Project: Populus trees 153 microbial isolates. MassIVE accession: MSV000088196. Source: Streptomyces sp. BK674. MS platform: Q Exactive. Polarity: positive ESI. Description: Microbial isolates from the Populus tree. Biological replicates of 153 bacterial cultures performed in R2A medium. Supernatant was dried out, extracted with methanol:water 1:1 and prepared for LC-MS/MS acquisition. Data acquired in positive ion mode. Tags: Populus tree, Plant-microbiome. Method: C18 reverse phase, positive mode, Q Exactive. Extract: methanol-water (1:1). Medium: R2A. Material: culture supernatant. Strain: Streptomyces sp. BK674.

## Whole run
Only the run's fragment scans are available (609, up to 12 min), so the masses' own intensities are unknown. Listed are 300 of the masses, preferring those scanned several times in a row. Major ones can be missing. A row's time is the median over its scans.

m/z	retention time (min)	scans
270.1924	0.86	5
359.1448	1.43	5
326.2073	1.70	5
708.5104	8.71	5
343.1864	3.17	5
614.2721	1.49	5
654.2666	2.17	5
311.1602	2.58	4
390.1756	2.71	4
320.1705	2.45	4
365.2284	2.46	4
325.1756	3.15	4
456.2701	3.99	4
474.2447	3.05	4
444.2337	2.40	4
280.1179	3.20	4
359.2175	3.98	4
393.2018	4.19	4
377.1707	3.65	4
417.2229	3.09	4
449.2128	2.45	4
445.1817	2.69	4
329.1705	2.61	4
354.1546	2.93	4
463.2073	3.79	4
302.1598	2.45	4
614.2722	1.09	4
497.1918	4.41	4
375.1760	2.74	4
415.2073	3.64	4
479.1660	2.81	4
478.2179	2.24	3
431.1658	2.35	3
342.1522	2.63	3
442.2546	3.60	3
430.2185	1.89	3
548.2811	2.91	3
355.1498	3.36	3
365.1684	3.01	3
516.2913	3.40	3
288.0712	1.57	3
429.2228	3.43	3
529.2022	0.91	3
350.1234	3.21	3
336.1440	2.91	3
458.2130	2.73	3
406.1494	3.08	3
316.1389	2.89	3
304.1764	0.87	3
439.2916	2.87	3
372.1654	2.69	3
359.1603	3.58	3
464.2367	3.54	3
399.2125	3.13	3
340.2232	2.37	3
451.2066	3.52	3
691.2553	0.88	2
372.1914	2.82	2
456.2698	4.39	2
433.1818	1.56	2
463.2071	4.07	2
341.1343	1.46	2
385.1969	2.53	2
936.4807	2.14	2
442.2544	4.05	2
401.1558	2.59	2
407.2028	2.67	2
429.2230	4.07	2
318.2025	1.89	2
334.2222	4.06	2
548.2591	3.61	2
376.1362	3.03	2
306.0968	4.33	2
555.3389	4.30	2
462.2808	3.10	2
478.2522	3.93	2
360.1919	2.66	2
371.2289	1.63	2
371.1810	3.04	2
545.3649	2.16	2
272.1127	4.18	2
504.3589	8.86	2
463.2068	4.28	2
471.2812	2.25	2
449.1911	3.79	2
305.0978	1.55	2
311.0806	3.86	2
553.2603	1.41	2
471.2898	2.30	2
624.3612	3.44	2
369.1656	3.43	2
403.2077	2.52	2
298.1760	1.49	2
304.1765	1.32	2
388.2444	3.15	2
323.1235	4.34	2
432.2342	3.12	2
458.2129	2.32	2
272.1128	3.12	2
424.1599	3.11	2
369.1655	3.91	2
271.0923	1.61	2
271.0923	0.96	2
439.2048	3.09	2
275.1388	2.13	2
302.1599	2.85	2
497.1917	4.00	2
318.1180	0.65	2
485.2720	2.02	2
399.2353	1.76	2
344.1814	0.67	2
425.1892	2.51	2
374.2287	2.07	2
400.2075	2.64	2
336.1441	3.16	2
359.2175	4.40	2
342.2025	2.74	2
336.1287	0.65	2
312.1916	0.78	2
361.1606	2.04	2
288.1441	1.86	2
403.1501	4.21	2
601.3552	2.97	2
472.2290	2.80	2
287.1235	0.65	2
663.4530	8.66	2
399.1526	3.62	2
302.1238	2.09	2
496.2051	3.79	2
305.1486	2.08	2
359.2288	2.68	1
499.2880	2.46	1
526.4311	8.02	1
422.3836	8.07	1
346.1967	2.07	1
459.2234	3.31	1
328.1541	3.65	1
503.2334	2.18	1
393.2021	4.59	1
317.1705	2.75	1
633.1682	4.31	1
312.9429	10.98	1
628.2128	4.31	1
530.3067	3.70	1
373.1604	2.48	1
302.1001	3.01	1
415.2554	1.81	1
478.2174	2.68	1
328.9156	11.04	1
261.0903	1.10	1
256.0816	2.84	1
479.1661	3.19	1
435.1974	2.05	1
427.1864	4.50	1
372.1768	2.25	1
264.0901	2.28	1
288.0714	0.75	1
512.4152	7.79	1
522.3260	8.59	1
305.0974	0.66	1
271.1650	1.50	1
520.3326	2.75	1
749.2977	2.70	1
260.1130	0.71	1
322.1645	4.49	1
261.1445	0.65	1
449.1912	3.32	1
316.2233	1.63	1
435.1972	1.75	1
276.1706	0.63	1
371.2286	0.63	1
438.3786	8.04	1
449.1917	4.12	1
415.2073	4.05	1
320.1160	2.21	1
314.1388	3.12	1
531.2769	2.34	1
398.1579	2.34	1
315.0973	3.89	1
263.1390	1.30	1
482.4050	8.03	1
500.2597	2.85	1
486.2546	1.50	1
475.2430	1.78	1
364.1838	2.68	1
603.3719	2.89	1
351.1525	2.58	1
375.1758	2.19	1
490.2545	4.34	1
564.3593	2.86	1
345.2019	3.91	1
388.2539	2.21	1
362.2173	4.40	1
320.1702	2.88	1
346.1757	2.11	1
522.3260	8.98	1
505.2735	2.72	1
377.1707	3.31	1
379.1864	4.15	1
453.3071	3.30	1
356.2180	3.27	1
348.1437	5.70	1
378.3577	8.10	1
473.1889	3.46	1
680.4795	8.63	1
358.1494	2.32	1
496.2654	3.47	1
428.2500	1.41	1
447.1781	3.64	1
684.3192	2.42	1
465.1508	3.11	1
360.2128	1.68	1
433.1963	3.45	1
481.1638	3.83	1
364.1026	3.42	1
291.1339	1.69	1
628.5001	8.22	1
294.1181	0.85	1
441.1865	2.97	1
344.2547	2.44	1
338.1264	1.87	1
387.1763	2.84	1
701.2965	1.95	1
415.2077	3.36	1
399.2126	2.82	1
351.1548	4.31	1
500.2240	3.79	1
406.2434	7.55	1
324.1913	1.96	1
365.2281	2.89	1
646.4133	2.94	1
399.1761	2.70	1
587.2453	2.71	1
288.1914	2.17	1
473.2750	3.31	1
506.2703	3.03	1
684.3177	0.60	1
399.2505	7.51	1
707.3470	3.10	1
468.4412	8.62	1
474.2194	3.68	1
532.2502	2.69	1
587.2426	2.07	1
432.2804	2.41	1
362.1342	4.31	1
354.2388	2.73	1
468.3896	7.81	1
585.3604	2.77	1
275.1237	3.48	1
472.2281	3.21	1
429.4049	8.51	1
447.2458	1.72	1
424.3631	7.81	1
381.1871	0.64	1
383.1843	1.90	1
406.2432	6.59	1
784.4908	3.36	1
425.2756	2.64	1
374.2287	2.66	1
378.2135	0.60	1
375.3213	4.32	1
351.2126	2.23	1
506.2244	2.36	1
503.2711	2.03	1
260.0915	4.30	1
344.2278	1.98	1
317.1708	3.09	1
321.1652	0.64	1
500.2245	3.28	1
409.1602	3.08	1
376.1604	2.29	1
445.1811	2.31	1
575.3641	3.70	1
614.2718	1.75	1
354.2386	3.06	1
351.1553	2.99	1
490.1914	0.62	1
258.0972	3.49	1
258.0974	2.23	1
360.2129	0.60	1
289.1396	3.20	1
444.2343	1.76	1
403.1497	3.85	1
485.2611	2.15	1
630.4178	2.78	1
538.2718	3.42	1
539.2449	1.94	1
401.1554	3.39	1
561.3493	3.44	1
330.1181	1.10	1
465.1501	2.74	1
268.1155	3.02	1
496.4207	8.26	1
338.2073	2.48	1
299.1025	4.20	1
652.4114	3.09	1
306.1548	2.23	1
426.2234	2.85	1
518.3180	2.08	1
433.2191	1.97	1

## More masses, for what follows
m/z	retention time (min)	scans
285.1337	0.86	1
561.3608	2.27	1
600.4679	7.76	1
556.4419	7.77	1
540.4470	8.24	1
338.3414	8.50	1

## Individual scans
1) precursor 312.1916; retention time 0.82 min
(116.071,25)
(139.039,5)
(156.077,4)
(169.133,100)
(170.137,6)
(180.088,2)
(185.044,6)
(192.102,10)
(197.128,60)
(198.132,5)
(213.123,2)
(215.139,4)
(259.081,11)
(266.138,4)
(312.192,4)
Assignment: Tentatively Pro-Val-Pro, CC(C)C(NC(=O)C1CCCN1)C(=O)N1CCCC1C(=O)O or a related isomer (C15H25N3O4, [M+H]+). Class: Carboxylic acids and derivatives.
Chance of each structure for C15H25N3O4 [M+H]+: 0.42 Pro-Val-Pro, CC(C)C(NC(=O)C1CCCN1)C(=O)N1CCCC1C(=O)O | 0.11 Val-pro-pro, CC(C)C(N)C(=O)N1CCCC1C(=O)N1CCCC1C(=O)O | 0.47 other
Assigned peaks: 312.192: C15H26N3O4+ precursor | 215.139: C10H19N2O3+ (C5H7NO lost) | 197.128: C10H17N2O2+ | 192.102: C11H14NO2+ | 169.133: C9H17N2O+ | 139.039: C7H7O3+ | 116.071: C5H10NO2+

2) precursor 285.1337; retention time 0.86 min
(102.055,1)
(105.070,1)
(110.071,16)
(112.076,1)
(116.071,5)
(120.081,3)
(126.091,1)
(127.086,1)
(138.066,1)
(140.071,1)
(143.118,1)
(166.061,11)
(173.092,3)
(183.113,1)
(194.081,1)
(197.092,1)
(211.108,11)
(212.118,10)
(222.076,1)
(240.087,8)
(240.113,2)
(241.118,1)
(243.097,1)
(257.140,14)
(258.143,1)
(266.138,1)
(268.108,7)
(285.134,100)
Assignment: Tentatively CYCLO(-HIS-PHE), O=C1NC(Cc2cnc[nH]2)C(=O)NC1Cc1ccccc1 or a related isomer (C15H16N4O2, [M+H]+). Class: Carboxylic acids and derivatives.
Assigned peaks: 285.134: C15H17N4O2+ precursor | 268.108: C15H14N3O2+ (NH3 lost) | 257.140: C14H17N4O+ (CO lost) | 240.113: C14H14N3O+ (CH3NO lost) | 212.118: C13H14N3+ (C2H3NO2 lost) | 166.061: C7H8N3O2+ | 140.071: C7H10NO2+ | 138.066: C6H8N3O+ | 127.086: C6H11N2O+ | 126.091: C7H12NO+ | 120.081: C8H10N+ | 116.071: C5H10NO2+ | 110.071: C5H8N3+ | 105.070: C8H9+ | 102.055: C4H8NO2+

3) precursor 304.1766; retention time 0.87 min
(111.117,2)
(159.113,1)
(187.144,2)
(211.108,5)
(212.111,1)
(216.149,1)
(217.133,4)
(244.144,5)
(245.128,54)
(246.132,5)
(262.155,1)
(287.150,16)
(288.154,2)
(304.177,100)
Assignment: Tentatively N=C(N)NCCCC1NC(=O)C(Cc2ccccc2)NC1=O or a related isomer (C15H21N5O2, [M+H]+).
Assigned peaks: 304.177: C15H22N5O2+ precursor | 287.150: C15H19N4O2+ (NH3 lost) | 245.128: C14H17N2O2+ (CH5N3 lost) | 244.144: C14H18N3O+ (CH4N2O lost) | 217.133: C13H17N2O+ (C2H5N3O lost)

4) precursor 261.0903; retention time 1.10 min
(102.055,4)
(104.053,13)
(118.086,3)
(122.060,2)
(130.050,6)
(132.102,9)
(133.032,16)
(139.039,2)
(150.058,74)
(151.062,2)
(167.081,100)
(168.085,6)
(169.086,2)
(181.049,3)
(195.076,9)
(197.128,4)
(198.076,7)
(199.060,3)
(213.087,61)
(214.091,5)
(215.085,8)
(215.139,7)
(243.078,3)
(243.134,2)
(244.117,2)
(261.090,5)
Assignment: [M+H]+ of C10H16N2O4S. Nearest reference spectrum PyroGlu-Met, CSCCC(NC(=O)C1CCC(=O)N1)C(=O)O; the fit is partial, so an isomer is as likely.
Assigned peaks: 261.090: C10H17N2O4S+ precursor | 215.085: C9H15N2O2S+ (CH2O2 lost) | 213.087: C9H13N2O4+ (CH4S lost) | 195.076: C9H11N2O3+ | 167.081: C8H11N2O2+ (C2H6O2S lost) | 150.058: C5H12NO2S+ | 133.032: C5H9O2S+ | 132.102: C6H14NO2+ | 130.050: C5H8NO3+ | 122.060: C7H8NO+ | 118.086: C5H12NO2+ | 104.053: C4H10NS+ | 102.055: C4H8NO2+

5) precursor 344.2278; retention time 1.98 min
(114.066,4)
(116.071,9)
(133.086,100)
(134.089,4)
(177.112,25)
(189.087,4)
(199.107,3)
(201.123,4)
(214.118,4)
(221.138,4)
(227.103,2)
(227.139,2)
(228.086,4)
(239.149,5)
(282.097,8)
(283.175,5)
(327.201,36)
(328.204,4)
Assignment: Likely heptaethylene glycol, OCCOCCOCCOCCOCCOCCOCCO (C14H30O8, [M+NH4]+).
Chance of each structure for C14H30O8 [M+NH4]+: 0.79 heptaethylene glycol, OCCOCCOCCOCCOCCOCCOCCO | 0.21 other
Assigned peaks: 327.201: C14H31O8+ (NH3 lost) | 283.175: C12H27O7+ (piece *OCCOCCOCCOCCOCCOCCO) | 239.149: C10H23O6+ (piece *OCCOCCOCCOCCOCCO) | 177.112: C8H17O4+ (piece *CCOCCOCCOCCO) | 133.086: C6H13O3+ (piece *CCOCCOCCO)

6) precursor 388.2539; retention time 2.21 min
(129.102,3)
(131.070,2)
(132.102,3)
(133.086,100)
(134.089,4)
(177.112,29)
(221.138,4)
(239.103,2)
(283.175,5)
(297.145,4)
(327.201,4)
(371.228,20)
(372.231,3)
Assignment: C16H34O9, seen as [M+NH4]+; assigned to Octaethylene glycol, OCCOCCOCCOCCOCCOCCOCCOCCO.
Chance of each structure for C16H34O9 [M+NH4]+: 0.91 Octaethylene glycol, OCCOCCOCCOCCOCCOCCOCCOCCO | 0.09 other
Assigned peaks: 371.228: C16H35O9+ (NH3 lost) | 283.175: C12H27O7+ (piece *OCCOCCOCCOCCOCCOCCO) | 177.112: C8H17O4+ (piece *CCOCCOCCOCCO) | 133.086: C6H13O3+ (piece *CCOCCOCCO)

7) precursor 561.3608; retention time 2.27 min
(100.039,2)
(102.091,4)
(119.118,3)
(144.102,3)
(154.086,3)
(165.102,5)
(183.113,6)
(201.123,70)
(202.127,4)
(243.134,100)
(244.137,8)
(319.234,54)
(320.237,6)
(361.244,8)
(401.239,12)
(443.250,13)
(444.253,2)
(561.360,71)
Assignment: Neutral formula C25H48N6O8 ([M+H]+); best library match deferoxamine, SMILES CC(=O)N(O)CCCCCNC(=O)CCC(=O)N(O)CCCCCNC(=O)CCC(=O)N(O)CCCCCN.
Assigned peaks: 561.360: C25H49N6O8+ precursor | 443.250: C20H35N4O7+ | 401.239: C18H33N4O6+ | 361.244: C16H33N4O5+ | 319.234: C14H31N4O4+ (piece *N(O)CCCCCNC(=O)CCC(=O)N(O)CCCCCN) | 243.134: C11H19N2O4+ (piece *C(=O)CCC(=O)NCCCCCN(O)C(C)=O) | 201.123: C9H17N2O3+ | 183.113: C9H15N2O2+ | 165.102: C9H13N2O+ | 154.086: C8H12NO2+ | 144.102: C7H14NO2+ (piece *CCCCCN(O)C(C)=O) | 119.118: C5H15N2O+ (piece *N(O)CCCCCN) | 102.091: C5H12NO+ | 100.039: C4H6NO2+

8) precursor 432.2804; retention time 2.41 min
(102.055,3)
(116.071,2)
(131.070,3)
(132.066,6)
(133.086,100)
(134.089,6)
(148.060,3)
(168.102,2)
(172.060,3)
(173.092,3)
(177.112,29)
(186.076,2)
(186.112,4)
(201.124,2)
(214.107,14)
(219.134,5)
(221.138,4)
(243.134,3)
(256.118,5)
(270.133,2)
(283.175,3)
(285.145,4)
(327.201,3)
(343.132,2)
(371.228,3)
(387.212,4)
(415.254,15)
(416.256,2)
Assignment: Likely Nonaethylene glycol, OCCOCCOCCOCCOCCOCCOCCOCCOCCO (C18H38O10, [M+NH4]+).
Chance of each structure for C18H38O10 [M+NH4]+: 0.87 Nonaethylene glycol, OCCOCCOCCOCCOCCOCCOCCOCCOCCO | 0.13 other
Assigned peaks: 415.254: C18H39O10+ (NH3 lost) | 221.138: C10H21O5+ (piece *CCOCCOCCOCCOCCO) | 214.107: C10H16NO4+ | 186.112: C9H16NO3+ | 177.112: C8H17O4+ (piece *CCOCCOCCOCCO) | 133.086: C6H13O3+ (piece *CCOCCOCCO)

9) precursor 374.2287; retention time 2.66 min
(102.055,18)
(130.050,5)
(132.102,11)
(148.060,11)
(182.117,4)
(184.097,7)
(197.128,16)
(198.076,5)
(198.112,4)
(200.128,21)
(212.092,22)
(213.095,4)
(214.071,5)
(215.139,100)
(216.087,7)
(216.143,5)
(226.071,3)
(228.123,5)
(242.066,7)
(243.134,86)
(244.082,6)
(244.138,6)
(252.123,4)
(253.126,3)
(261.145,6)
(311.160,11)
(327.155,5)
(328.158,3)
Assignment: Tentatively Leu-Glu-Ile, CCC(C)C(NC(=O)C(CCC(=O)O)NC(=O)C(N)CC(C)C)C(=O)O or a related isomer (C17H31N3O6, [M+H]+).
Assigned peaks: 311.160: C15H23N2O5+ | 261.145: C11H21N2O5+ | 244.082: C10H14NO6+ | 243.134: C11H19N2O4+ | 228.123: C11H18NO4+ | 216.087: C9H14NO5+ | 215.139: C10H19N2O3+ | 214.071: C9H12NO5+ | 212.092: C10H14NO4+ | 200.128: C10H18NO3+ | 198.112: C10H16NO3+ | 198.076: C9H12NO4+ | 197.128: C10H17N2O2+ | 184.097: C9H14NO3+ | 148.060: C5H10NO4+ | 132.102: C6H14NO2+ | 130.050: C5H8NO3+ | 102.055: C4H8NO2+

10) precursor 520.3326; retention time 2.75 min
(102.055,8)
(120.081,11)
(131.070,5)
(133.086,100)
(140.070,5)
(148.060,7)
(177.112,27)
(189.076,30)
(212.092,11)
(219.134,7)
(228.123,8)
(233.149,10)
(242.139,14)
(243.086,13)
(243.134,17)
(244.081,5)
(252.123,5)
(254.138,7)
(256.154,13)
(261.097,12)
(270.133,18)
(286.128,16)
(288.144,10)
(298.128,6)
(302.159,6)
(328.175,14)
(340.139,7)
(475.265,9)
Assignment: Likely undecaethylene glycol, OCCOCCOCCOCCOCCOCCOCCOCCOCCOCCOCCO (C22H46O12, [M+NH4]+).
Chance of each structure for C22H46O12 [M+NH4]+: 0.83 undecaethylene glycol, OCCOCCOCCOCCOCCOCCOCCOCCOCCOCCOCCO | 0.17 other
Assigned peaks: 286.128: C13H20NO6+ | 270.133: C13H20NO5+ | 261.097: C11H17O7+ | 256.154: C13H22NO4+ | 254.138: C13H20NO4+ | 252.123: C13H18NO4+ | 244.081: C10H14NO6+ | 243.086: C11H15O6+ | 242.139: C12H20NO4+ | 228.123: C11H18NO4+ | 212.092: C10H14NO4+ | 189.076: C8H13O5+ | 177.112: C8H17O4+ (piece *CCOCCOCCOCCO) | 133.086: C6H13O3+ (piece *CCOCCOCCO) | 131.070: C6H11O3+

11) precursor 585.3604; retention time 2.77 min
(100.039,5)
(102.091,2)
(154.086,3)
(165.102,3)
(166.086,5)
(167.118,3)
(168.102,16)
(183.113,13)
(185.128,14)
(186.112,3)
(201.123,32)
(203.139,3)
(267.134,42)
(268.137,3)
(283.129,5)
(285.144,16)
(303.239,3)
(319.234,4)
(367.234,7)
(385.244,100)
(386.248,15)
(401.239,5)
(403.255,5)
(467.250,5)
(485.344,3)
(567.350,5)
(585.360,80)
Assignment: dehydroxynocardamine, C27H48N6O8, [M+H]+, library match (level 2). SMILES O=C1CCC(=O)NCCCCCN(O)C(=O)CCC(=O)NCCCCCN(O)C(=O)CCC(=O)NCCCCCN1.
Assigned peaks: 585.360: C27H49N6O8+ precursor | 485.344: C23H45N6O5+ | 467.250: C22H35N4O7+ | 403.255: C18H35N4O6+ | 401.239: C18H33N4O6+ | 385.244: C18H33N4O5+ | 319.234: C14H31N4O4+ | 303.239: C14H31N4O3+ | 285.144: C13H21N2O5+ | 283.129: C13H19N2O5+ | 267.134: C13H19N2O4+ | 203.139: C9H19N2O3+ | 201.123: C9H17N2O3+ | 186.112: C9H16NO3+ | 185.128: C9H17N2O2+ | 183.113: C9H15N2O2+ | 168.102: C9H14NO2+ | 167.118: C9H15N2O+ | 166.086: C9H12NO2+ | 165.102: C9H13N2O+ | 154.086: C8H12NO2+ | 102.091: C5H12NO+ | 100.039: C4H6NO2+

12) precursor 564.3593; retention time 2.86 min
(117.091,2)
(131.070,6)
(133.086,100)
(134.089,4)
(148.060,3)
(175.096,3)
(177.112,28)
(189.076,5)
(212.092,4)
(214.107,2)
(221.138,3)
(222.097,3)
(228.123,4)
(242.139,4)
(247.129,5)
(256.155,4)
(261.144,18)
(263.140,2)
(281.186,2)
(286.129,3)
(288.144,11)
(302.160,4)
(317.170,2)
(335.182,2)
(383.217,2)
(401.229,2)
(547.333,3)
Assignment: [M+NH4]+ of C24H50O13; probably dodecaethylene glycol, OCCOCCOCCOCCOCCOCCOCCOCCOCCOCCOCCOCCO or a near isomer.
Assigned peaks: 302.160: C14H24NO6+ | 288.144: C13H22NO6+ | 256.155: C13H22NO4+ | 212.092: C10H14NO4+ | 189.076: C8H13O5+ | 177.112: C8H17O4+ | 133.086: C6H13O3+ | 131.070: C6H11O3+

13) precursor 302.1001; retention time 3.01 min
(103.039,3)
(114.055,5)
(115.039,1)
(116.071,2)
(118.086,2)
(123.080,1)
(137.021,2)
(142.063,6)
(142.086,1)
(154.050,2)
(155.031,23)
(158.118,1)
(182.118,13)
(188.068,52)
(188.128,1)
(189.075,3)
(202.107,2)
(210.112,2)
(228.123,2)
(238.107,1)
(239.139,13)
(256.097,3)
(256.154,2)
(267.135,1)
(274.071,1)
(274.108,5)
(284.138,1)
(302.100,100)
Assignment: Tentatively 5-[[(1S)-1-carboxy-2-phenylethyl]amino]-5-oxopentanoic acid, O=C(O)CCCC(=O)NC(Cc1ccccc1)C(=O)O or a related isomer (C14H17NO5, [M+Na]+).
Assigned peaks: 302.100: C14H17NNaO5+ precursor | 189.075: C8H13O5+ | 188.068: C9H11NNaO2+ | 182.118: C10H16NO2+ | 155.031: C5H8NaO4+ | 142.063: C8H9NNa+ | 116.071: C5H10NO2+ | 114.055: C5H8NO2+ | 103.039: C4H7O3+

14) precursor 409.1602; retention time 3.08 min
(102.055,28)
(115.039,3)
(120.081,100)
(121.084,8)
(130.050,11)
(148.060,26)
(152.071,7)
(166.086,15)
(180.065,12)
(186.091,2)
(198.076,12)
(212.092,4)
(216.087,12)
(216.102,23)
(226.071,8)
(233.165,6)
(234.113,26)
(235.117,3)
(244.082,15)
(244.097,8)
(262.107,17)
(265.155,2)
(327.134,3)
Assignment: Tentatively O=C(O)CCCC(=O)NC(CCC(=O)O)C(=O)NC(Cc1ccccc1)C(=O)O or a related isomer (C19H24N2O8, [M+H]+).
Chance of each structure for C19H24N2O8 [M+H]+: 0.33 O=C(O)CCCC(=O)NC(CCC(=O)O)C(=O)NC(Cc1ccccc1)C(=O)O | 0.67 other
Assigned peaks: 262.107: C14H16NO4+ | 244.097: C14H14NO3+ | 244.082: C10H14NO6+ | 234.113: C13H16NO3+ | 233.165: C14H21N2O+ | 226.071: C10H12NO5+ | 216.102: C13H14NO2+ | 216.087: C9H14NO5+ | 198.076: C9H12NO4+ | 180.065: C9H10NO3+ | 166.086: C9H12NO2+ | 152.071: C8H10NO2+ | 148.060: C5H10NO4+ | 130.050: C5H8NO3+ | 120.081: C8H10N+ | 102.055: C4H8NO2+

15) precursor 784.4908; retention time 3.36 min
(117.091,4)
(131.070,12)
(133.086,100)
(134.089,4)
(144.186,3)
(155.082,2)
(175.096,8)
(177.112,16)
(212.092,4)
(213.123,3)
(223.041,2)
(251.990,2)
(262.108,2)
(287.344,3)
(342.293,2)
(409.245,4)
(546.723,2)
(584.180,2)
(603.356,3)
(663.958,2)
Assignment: Tentatively HO-PEG17-OH, OCCOCCOCCOCCOCCOCCOCCOCCOCCOCCOCCOCCOCCOCCOCCOCCOCCO (C34H70O18, [M+NH4]+).
Chance of each structure for C34H70O18 [M+NH4]+: 0.56 HO-PEG17-OH, OCCOCCOCCOCCOCCOCCOCCOCCOCCOCCOCCOCCOCCOCCOCCOCCOCCO | 0.44 other
Assigned peaks: 409.245: C19H37O9+ | 212.092: C10H14NO4+ | 177.112: C8H17O4+ | 175.096: C8H15O4+ | 133.086: C6H13O3+ | 131.070: C6H11O3+ | 117.091: C6H13O2+

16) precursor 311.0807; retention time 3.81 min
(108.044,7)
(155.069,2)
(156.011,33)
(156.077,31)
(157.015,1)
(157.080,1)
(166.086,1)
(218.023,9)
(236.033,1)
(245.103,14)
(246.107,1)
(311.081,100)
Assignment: Sulfadimethoxine, C12H14N4O4S, [M+H]+, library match (level 2). SMILES n1c(NS(=O)(=O)c2ccc(N)cc2)cc(OC)nc1OC.
Assigned peaks: 311.081: C12H15N4O4S+ precursor | 245.103: C12H13N4O2+ (H2O2S lost) | 218.023: C6H8N3O4S+ (piece *S(=O)(=O)Nc1cc(OC)nc(OC)n1) | 156.077: C6H10N3O2+ (piece *Nc1cc(OC)nc(OC)n1) | 156.011: C6H6NO2S+ (piece *S(=O)(=O)c1ccc(N)cc1) | 108.044: C6H6NO+

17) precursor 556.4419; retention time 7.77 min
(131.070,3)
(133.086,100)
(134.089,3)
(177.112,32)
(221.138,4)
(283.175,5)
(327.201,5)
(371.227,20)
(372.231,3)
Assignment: Tentatively Octaethylene glycol monododecyl ether, CCCCCCCCCCCCOCCOCCOCCOCCOCCOCCOCCOCCO or a related isomer (C28H58O9, [M+NH4]+).
Assigned peaks: 371.227: C16H35O9+ | 327.201: C14H31O8+ | 283.175: C12H27O7+ | 177.112: C8H17O4+ | 133.086: C6H13O3+

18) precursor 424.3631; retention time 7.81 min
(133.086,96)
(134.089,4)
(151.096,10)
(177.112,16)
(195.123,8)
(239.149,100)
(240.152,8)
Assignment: [M+NH4]+ of C22H46O6; probably Laureth-5, CCCCCCCCCCCCOCCOCCOCCOCCOCCO or a near isomer.
Chance of each structure for C22H46O6 [M+NH4]+: 0.44 Laureth-5, CCCCCCCCCCCCOCCOCCOCCOCCOCCO | 0.17 CCCCCCCCCCC(C)OCCOCCOCCOCCOCCO | 0.04 CCCCCCCCCC(CC)OCCOCCOCCOCCOCCO | 0.03 CCCCCCCC(CCCC)OCCOCCOCCOCCOCCO | 0.32 other
Assigned peaks: 239.149: C10H23O6+ | 195.123: C8H19O5+ | 151.096: C6H15O4+

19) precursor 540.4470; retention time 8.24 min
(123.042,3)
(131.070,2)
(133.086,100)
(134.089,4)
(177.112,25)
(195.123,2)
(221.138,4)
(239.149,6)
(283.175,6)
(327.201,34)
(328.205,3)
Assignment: Tentatively CCCCCCCCCCCCCCOCCOCCOCCOCCOCCOCCOCCO or a related isomer (C28H58O8, [M+NH4]+). Class: Organooxygen compounds.
Assigned peaks: 327.201: C14H31O8+ | 283.175: C12H27O7+ | 239.149: C10H23O6+

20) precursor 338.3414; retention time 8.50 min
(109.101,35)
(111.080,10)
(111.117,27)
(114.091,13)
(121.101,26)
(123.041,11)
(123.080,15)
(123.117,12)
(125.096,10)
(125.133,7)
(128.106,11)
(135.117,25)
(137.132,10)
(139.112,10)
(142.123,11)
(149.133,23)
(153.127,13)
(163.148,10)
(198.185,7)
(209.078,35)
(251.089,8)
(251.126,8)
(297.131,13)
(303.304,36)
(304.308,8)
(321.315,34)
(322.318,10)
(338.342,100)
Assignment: A weak lead: FA 22:1 amide, C22H43NO, [M+H]+.
Assigned peaks: 338.342: C22H44NO+ precursor | 321.315: C22H41O+ (NH3 lost) | 303.304: C22H39+ (H2O + NH3 lost) | 198.185: C12H24NO+ | 163.148: C12H19+ | 153.127: C10H17O+ | 149.133: C11H17+ | 142.123: C8H16NO+ | 139.112: C9H15O+ | 137.132: C10H17+ | 135.117: C10H15+ | 128.106: C7H14NO+ | 125.133: C9H17+ | 125.096: C8H13O+ | 123.117: C9H15+ | 123.080: C8H11O+ | 121.101: C9H13+ | 114.091: C6H12NO+ | 111.117: C8H15+ | 111.080: C7H11O+ | 109.101: C8H13+

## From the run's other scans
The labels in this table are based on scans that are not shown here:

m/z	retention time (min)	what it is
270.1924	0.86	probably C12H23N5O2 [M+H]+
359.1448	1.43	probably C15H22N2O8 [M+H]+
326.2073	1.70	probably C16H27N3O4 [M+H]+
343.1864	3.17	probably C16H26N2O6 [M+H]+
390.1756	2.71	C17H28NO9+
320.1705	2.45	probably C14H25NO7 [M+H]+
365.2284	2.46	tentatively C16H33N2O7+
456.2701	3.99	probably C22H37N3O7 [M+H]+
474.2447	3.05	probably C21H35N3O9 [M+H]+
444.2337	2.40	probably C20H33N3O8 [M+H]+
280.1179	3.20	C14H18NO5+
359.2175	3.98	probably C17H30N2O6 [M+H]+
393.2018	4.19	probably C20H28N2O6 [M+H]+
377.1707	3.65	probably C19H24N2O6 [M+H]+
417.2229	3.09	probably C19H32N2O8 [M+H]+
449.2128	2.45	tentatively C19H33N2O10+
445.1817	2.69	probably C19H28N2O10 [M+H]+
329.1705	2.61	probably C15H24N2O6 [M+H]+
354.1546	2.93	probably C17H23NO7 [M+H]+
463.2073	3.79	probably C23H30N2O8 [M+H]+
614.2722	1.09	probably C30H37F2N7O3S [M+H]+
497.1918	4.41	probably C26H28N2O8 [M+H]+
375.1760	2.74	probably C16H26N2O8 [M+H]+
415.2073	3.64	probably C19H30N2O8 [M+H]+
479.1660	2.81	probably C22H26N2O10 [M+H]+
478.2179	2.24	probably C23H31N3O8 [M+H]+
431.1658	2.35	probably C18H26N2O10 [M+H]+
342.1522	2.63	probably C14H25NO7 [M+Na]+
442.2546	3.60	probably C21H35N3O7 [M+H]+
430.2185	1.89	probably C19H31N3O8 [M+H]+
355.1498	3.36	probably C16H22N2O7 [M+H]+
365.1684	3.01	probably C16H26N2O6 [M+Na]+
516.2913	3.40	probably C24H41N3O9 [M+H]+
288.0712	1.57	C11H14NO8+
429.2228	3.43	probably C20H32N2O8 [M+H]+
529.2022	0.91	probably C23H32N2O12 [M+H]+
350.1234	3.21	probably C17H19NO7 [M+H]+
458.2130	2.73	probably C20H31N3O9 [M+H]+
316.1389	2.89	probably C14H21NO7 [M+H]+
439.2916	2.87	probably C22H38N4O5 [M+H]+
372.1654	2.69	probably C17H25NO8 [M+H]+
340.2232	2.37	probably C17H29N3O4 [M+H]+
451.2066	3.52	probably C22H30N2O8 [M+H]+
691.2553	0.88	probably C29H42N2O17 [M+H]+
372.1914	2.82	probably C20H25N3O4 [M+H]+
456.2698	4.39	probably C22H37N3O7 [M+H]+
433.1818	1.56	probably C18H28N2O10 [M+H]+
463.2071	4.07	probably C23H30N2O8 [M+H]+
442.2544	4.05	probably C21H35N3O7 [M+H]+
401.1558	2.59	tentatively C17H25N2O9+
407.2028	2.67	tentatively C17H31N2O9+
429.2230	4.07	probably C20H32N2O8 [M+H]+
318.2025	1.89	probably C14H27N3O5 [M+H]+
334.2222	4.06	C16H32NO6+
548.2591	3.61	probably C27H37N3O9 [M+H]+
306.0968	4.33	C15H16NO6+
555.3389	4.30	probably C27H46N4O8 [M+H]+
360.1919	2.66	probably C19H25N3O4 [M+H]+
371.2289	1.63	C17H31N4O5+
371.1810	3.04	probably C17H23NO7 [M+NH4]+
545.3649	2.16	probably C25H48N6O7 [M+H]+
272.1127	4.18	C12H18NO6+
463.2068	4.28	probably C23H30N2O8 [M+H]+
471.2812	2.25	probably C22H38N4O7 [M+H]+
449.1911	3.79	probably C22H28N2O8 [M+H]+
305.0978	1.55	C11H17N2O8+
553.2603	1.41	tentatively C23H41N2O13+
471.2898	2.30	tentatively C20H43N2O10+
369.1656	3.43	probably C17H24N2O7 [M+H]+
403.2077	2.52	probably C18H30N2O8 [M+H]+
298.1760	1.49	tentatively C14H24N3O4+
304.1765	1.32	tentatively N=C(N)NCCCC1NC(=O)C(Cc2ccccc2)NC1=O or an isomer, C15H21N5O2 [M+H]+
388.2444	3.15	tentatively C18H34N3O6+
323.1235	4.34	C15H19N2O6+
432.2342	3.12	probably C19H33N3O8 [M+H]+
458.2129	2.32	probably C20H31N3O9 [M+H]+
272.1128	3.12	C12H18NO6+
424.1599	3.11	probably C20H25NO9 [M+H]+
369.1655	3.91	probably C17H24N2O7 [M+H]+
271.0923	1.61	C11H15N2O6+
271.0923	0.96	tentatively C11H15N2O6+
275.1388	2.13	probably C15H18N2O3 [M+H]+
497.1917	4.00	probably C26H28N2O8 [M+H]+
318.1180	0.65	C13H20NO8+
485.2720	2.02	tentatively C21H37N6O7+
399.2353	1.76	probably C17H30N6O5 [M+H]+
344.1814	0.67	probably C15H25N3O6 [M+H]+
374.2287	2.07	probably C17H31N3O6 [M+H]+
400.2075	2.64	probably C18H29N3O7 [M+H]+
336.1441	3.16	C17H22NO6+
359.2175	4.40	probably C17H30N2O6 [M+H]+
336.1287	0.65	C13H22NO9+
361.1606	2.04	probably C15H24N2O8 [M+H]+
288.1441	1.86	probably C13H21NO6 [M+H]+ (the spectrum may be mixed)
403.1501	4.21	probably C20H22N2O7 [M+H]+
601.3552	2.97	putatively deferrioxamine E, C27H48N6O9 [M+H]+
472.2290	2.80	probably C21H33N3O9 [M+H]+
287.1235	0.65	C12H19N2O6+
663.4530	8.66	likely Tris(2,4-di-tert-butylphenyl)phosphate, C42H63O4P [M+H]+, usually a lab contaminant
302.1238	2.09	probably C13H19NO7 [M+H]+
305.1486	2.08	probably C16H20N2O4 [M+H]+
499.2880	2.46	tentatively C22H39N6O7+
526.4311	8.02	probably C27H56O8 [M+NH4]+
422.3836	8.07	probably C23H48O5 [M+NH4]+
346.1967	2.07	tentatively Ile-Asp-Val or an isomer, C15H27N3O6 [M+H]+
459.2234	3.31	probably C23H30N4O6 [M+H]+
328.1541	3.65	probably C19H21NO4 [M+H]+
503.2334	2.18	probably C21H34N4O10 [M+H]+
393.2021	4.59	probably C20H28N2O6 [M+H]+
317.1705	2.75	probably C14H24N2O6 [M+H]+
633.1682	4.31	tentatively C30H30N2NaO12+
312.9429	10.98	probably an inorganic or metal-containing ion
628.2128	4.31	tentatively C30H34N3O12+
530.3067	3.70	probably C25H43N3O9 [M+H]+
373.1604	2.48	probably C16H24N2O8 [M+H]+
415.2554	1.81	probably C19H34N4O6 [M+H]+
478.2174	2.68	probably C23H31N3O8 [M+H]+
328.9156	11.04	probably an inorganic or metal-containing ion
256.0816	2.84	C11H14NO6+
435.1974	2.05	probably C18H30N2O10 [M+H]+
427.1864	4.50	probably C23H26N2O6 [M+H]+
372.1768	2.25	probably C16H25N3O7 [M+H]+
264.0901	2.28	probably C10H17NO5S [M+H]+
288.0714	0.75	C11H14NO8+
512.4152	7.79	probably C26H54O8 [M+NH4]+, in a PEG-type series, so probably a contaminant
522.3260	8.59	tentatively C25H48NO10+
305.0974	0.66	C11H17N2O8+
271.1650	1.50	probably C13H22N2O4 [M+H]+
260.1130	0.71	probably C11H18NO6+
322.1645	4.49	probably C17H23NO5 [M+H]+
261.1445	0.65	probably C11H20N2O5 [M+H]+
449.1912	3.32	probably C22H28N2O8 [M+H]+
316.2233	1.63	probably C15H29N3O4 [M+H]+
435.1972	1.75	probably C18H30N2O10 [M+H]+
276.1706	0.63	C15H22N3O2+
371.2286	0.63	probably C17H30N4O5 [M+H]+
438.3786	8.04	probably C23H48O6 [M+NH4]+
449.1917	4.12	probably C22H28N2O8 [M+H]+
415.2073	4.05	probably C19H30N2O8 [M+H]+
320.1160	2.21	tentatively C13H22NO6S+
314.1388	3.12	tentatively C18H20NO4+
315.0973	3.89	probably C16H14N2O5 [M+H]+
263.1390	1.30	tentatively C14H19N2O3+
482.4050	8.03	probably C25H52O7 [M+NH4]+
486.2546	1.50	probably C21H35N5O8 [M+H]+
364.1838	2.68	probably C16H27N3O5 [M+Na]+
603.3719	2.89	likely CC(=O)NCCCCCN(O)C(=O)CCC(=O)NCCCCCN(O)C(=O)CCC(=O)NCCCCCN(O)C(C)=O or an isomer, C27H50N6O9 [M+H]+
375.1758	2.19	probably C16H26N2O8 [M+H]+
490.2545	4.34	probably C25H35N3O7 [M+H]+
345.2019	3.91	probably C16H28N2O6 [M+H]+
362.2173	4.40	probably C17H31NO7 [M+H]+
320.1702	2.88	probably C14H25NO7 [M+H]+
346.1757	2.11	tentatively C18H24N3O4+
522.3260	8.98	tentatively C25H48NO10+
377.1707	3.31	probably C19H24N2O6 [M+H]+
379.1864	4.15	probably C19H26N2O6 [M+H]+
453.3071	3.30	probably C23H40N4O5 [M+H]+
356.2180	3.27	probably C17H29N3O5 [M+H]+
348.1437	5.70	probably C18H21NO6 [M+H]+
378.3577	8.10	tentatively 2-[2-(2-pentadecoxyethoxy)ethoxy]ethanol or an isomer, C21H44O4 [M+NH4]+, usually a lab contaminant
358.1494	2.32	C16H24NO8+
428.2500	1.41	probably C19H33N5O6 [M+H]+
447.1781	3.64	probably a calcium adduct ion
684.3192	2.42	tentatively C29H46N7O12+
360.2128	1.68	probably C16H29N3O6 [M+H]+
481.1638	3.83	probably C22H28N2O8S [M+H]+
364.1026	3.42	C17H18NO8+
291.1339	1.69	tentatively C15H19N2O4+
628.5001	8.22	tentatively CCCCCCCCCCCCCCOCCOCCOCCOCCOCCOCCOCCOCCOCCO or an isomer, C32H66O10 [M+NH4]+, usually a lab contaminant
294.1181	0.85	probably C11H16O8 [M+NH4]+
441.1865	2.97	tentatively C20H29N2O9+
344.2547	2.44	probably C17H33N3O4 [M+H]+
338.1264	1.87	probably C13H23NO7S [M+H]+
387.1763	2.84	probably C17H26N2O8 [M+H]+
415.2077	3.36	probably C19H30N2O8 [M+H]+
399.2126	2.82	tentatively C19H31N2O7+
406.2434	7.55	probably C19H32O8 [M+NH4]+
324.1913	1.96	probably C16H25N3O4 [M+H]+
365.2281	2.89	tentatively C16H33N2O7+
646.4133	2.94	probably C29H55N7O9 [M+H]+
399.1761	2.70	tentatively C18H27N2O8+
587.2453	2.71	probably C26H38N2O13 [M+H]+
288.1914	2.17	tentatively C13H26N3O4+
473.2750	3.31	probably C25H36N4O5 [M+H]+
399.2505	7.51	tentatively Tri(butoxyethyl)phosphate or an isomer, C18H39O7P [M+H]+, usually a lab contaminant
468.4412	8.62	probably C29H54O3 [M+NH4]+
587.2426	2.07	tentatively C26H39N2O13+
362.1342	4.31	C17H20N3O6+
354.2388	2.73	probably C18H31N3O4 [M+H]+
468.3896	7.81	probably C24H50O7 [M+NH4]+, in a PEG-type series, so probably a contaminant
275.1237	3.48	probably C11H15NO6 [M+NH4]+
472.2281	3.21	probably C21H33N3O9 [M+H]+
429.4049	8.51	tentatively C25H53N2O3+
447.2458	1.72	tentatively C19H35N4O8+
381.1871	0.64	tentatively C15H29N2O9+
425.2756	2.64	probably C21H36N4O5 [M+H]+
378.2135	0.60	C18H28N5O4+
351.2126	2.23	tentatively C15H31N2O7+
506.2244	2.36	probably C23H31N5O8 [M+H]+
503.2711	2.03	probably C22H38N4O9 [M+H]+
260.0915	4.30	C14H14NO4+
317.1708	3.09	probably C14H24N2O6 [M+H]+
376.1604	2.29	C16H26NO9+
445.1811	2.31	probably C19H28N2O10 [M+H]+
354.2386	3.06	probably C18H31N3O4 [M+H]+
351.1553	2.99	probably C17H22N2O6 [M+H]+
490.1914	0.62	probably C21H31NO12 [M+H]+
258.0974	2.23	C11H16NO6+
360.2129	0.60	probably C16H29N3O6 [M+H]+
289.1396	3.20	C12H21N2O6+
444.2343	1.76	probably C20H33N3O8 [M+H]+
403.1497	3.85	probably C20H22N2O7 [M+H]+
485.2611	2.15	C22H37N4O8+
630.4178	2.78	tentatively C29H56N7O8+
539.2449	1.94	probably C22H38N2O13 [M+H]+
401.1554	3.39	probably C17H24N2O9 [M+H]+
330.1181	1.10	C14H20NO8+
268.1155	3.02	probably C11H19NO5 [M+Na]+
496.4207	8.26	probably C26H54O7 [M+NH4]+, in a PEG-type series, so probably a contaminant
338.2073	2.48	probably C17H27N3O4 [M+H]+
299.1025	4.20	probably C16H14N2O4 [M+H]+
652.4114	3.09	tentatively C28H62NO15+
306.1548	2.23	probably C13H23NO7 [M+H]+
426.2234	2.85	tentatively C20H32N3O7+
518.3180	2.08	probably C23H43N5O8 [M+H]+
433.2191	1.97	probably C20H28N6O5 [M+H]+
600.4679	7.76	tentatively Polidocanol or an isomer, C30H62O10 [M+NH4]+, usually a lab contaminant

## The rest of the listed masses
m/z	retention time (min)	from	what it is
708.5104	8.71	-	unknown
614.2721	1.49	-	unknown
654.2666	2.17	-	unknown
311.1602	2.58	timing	probably [M+H-H2O]+ of the molecule that gives 329.1705 (C15H24N2O6)
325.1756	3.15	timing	probably [M+H-H2O]+ of the molecule that gives 343.1864 (C16H26N2O6)
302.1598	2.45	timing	probably [M+H-H2O]+ of the molecule that gives 320.1705 (C14H25NO7)
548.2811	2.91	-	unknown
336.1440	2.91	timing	probably [M+H-H2O]+ of the molecule that gives 354.1546 (C17H23NO7)
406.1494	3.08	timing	probably [M+H-H2O]+ of the molecule that gives 424.1599 (C20H25NO9)
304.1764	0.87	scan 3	tentatively N=C(N)NCCCC1NC(=O)C(Cc2ccccc2)NC1=O or an isomer, C15H21N5O2 [M+H]+
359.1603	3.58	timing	probably [M+H-H2O]+ of the molecule that gives 377.1707 (C19H24N2O6)
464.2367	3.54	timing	probably [M+Na]+ of the molecule that gives 442.2546 (C21H35N3O7)
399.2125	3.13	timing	probably [M+H-H2O]+ of the molecule that gives 417.2229 (C19H32N2O8)
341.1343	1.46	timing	probably [M+H-H2O]+ of the molecule that gives 359.1448 (C15H22N2O8)
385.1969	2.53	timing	probably [M+H-H2O]+ of the molecule that gives 403.2077 (C18H30N2O8)
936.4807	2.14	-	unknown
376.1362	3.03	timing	probably [M+Na]+ of the molecule that gives 371.1810 (C17H23NO7)
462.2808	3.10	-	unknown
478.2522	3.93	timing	probably [M+Na]+ of the molecule that gives 456.2701 (C22H37N3O7)
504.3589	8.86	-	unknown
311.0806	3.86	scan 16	putatively Sulfadimethoxine, C12H14N4O4S [M+H]+, often an added standard
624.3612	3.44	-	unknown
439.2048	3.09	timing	probably [M+Na]+ of the molecule that gives 417.2229 (C19H32N2O8)
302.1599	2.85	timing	probably [M+H-H2O]+ of the molecule that gives 320.1702 (C14H25NO7)
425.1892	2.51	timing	probably [M+Na]+ of the molecule that gives 403.2077 (C18H30N2O8)
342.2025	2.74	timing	probably [M+H]+ of the molecule that gives 364.1838 (C16H27N3O5)
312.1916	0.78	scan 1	tentatively Pro-Val-Pro or an isomer, C15H25N3O4 [M+H]+
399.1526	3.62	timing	probably [M+Na]+ of the molecule that gives 377.1707 (C19H24N2O6)
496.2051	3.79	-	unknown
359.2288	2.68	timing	probably [M+NH4]+ of the molecule that gives 364.1838 (C16H27N3O5)
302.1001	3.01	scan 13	tentatively 5-[[(1S)-1-carboxy-2-phenylethyl]amino]-5-oxopentanoic acid or an isomer, C14H17NO5 [M+Na]+
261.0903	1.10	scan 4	tentatively PyroGlu-Met or an isomer, C10H16N2O4S [M+H]+
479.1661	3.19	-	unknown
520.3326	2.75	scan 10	likely undecaethylene glycol, C22H46O12 [M+NH4]+, usually a lab contaminant
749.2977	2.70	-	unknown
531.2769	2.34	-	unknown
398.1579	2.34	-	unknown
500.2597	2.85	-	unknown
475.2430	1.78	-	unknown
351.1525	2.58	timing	probably [M+Na]+ of the molecule that gives 329.1705 (C15H24N2O6)
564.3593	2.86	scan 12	likely dodecaethylene glycol or an isomer, C24H50O13 [M+NH4]+, usually a lab contaminant
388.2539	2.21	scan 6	Octaethylene glycol, C16H34O9 [M+NH4]+, usually a lab contaminant
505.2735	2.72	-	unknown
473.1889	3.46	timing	probably [M+Na]+ of the molecule that gives 451.2066 (C22H30N2O8)
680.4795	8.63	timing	probably [M+NH4]+ of the molecule that gives 663.4530 (likely Tris(2,4-di-tert-butylphenyl)phosphate), usually a lab contaminant
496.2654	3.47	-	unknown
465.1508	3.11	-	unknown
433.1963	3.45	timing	probably [M+H-H2O]+ of the molecule that gives 451.2066 (C22H30N2O8)
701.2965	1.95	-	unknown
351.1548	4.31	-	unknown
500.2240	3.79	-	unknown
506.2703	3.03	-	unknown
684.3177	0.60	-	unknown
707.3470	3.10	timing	probably [2M+Na]+ of the molecule that gives 343.1864 (C16H26N2O6)
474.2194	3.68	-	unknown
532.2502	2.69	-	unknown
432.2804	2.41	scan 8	likely Nonaethylene glycol, C18H38O10 [M+NH4]+, usually a lab contaminant
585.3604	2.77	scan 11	putatively dehydroxynocardamine, C27H48N6O8 [M+H]+
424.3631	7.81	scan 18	likely Laureth-5 or an isomer, C22H46O6 [M+NH4]+, usually a lab contaminant
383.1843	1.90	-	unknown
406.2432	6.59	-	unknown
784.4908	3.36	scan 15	tentatively HO-PEG17-OH, C34H70O18 [M+NH4]+, usually a lab contaminant
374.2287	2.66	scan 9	tentatively Leu-Glu-Ile or an isomer, C17H31N3O6 [M+H]+
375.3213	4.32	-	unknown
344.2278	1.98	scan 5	likely heptaethylene glycol, C14H30O8 [M+NH4]+, usually a lab contaminant
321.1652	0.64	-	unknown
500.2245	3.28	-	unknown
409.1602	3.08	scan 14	tentatively O=C(O)CCCC(=O)NC(CCC(=O)O)C(=O)NC(Cc1ccccc1)C(=O)O or an isomer, C19H24N2O8 [M+H]+
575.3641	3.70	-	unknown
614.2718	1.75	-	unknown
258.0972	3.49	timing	probably [M+H]+ of the molecule that gives 275.1237 (C11H15NO6)
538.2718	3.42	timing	probably [M+Na]+ of the molecule that gives 516.2913 (C24H41N3O9)
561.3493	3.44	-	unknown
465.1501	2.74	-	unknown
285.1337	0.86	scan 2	tentatively CYCLO(-HIS-PHE) or an isomer, C15H16N4O2 [M+H]+
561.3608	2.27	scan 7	putatively deferoxamine, C25H48N6O8 [M+H]+
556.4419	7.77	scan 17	tentatively Octaethylene glycol monododecyl ether or an isomer, C28H58O9 [M+NH4]+, usually a lab contaminant
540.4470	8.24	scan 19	tentatively CCCCCCCCCCCCCCOCCOCCOCCOCCOCCOCCOCCO or an isomer, C28H58O8 [M+NH4]+, usually a lab contaminant
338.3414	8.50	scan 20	tentatively FA 22:1 amide, C22H43NO [M+H]+, usually a lab contaminant

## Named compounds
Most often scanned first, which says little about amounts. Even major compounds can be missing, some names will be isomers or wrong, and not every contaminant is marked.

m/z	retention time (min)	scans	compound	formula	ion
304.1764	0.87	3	tentatively N=C(N)NCCCC1NC(=O)C(Cc2ccccc2)NC1=O or an isomer	C15H21N5O2	[M+H]+
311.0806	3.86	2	putatively Sulfadimethoxine, often an added standard	C12H14N4O4S	[M+H]+
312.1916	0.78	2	tentatively Pro-Val-Pro or an isomer	C15H25N3O4	[M+H]+
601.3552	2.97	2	putatively deferrioxamine E	C27H48N6O9	[M+H]+
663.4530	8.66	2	likely Tris(2,4-di-tert-butylphenyl)phosphate, usually a lab contaminant	C42H63O4P	[M+H]+
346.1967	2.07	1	tentatively Ile-Asp-Val or an isomer	C15H27N3O6	[M+H]+
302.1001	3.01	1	tentatively 5-[[(1S)-1-carboxy-2-phenylethyl]amino]-5-oxopentanoic acid or an isomer	C14H17NO5	[M+Na]+
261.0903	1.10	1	tentatively PyroGlu-Met or an isomer	C10H16N2O4S	[M+H]+
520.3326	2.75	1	likely undecaethylene glycol, usually a lab contaminant	C22H46O12	[M+NH4]+
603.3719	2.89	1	likely CC(=O)NCCCCCN(O)C(=O)CCC(=O)NCCCCCN(O)C(=O)CCC(=O)NCCCCCN(O)C(C)=O or an isomer	C27H50N6O9	[M+H]+
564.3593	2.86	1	likely dodecaethylene glycol or an isomer, usually a lab contaminant	C24H50O13	[M+NH4]+
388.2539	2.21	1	Octaethylene glycol, usually a lab contaminant	C16H34O9	[M+NH4]+
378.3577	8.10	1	tentatively 2-[2-(2-pentadecoxyethoxy)ethoxy]ethanol or an isomer, usually a lab contaminant	C21H44O4	[M+NH4]+
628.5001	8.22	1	tentatively CCCCCCCCCCCCCCOCCOCCOCCOCCOCCOCCOCCOCCOCCO or an isomer, usually a lab contaminant	C32H66O10	[M+NH4]+
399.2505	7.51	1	tentatively Tri(butoxyethyl)phosphate or an isomer, usually a lab contaminant	C18H39O7P	[M+H]+
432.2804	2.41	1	likely Nonaethylene glycol, usually a lab contaminant	C18H38O10	[M+NH4]+
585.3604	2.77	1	putatively dehydroxynocardamine	C27H48N6O8	[M+H]+
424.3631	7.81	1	likely Laureth-5 or an isomer, usually a lab contaminant	C22H46O6	[M+NH4]+
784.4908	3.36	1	tentatively HO-PEG17-OH, usually a lab contaminant	C34H70O18	[M+NH4]+
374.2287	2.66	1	tentatively Leu-Glu-Ile or an isomer	C17H31N3O6	[M+H]+
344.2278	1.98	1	likely heptaethylene glycol, usually a lab contaminant	C14H30O8	[M+NH4]+
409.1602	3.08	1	tentatively O=C(O)CCCC(=O)NC(CCC(=O)O)C(=O)NC(Cc1ccccc1)C(=O)O or an isomer	C19H24N2O8	[M+H]+
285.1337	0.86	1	tentatively CYCLO(-HIS-PHE) or an isomer	C15H16N4O2	[M+H]+
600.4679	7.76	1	tentatively Polidocanol or an isomer, usually a lab contaminant	C30H62O10	[M+NH4]+
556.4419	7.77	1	tentatively Octaethylene glycol monododecyl ether or an isomer, usually a lab contaminant	C28H58O9	[M+NH4]+
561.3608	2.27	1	putatively deferoxamine	C25H48N6O8	[M+H]+
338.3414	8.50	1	tentatively FA 22:1 amide, usually a lab contaminant	C22H43NO	[M+H]+
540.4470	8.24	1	tentatively CCCCCCCCCCCCCCOCCOCCOCCOCCOCCOCCOCCO or an isomer, usually a lab contaminant	C28H58O8	[M+NH4]+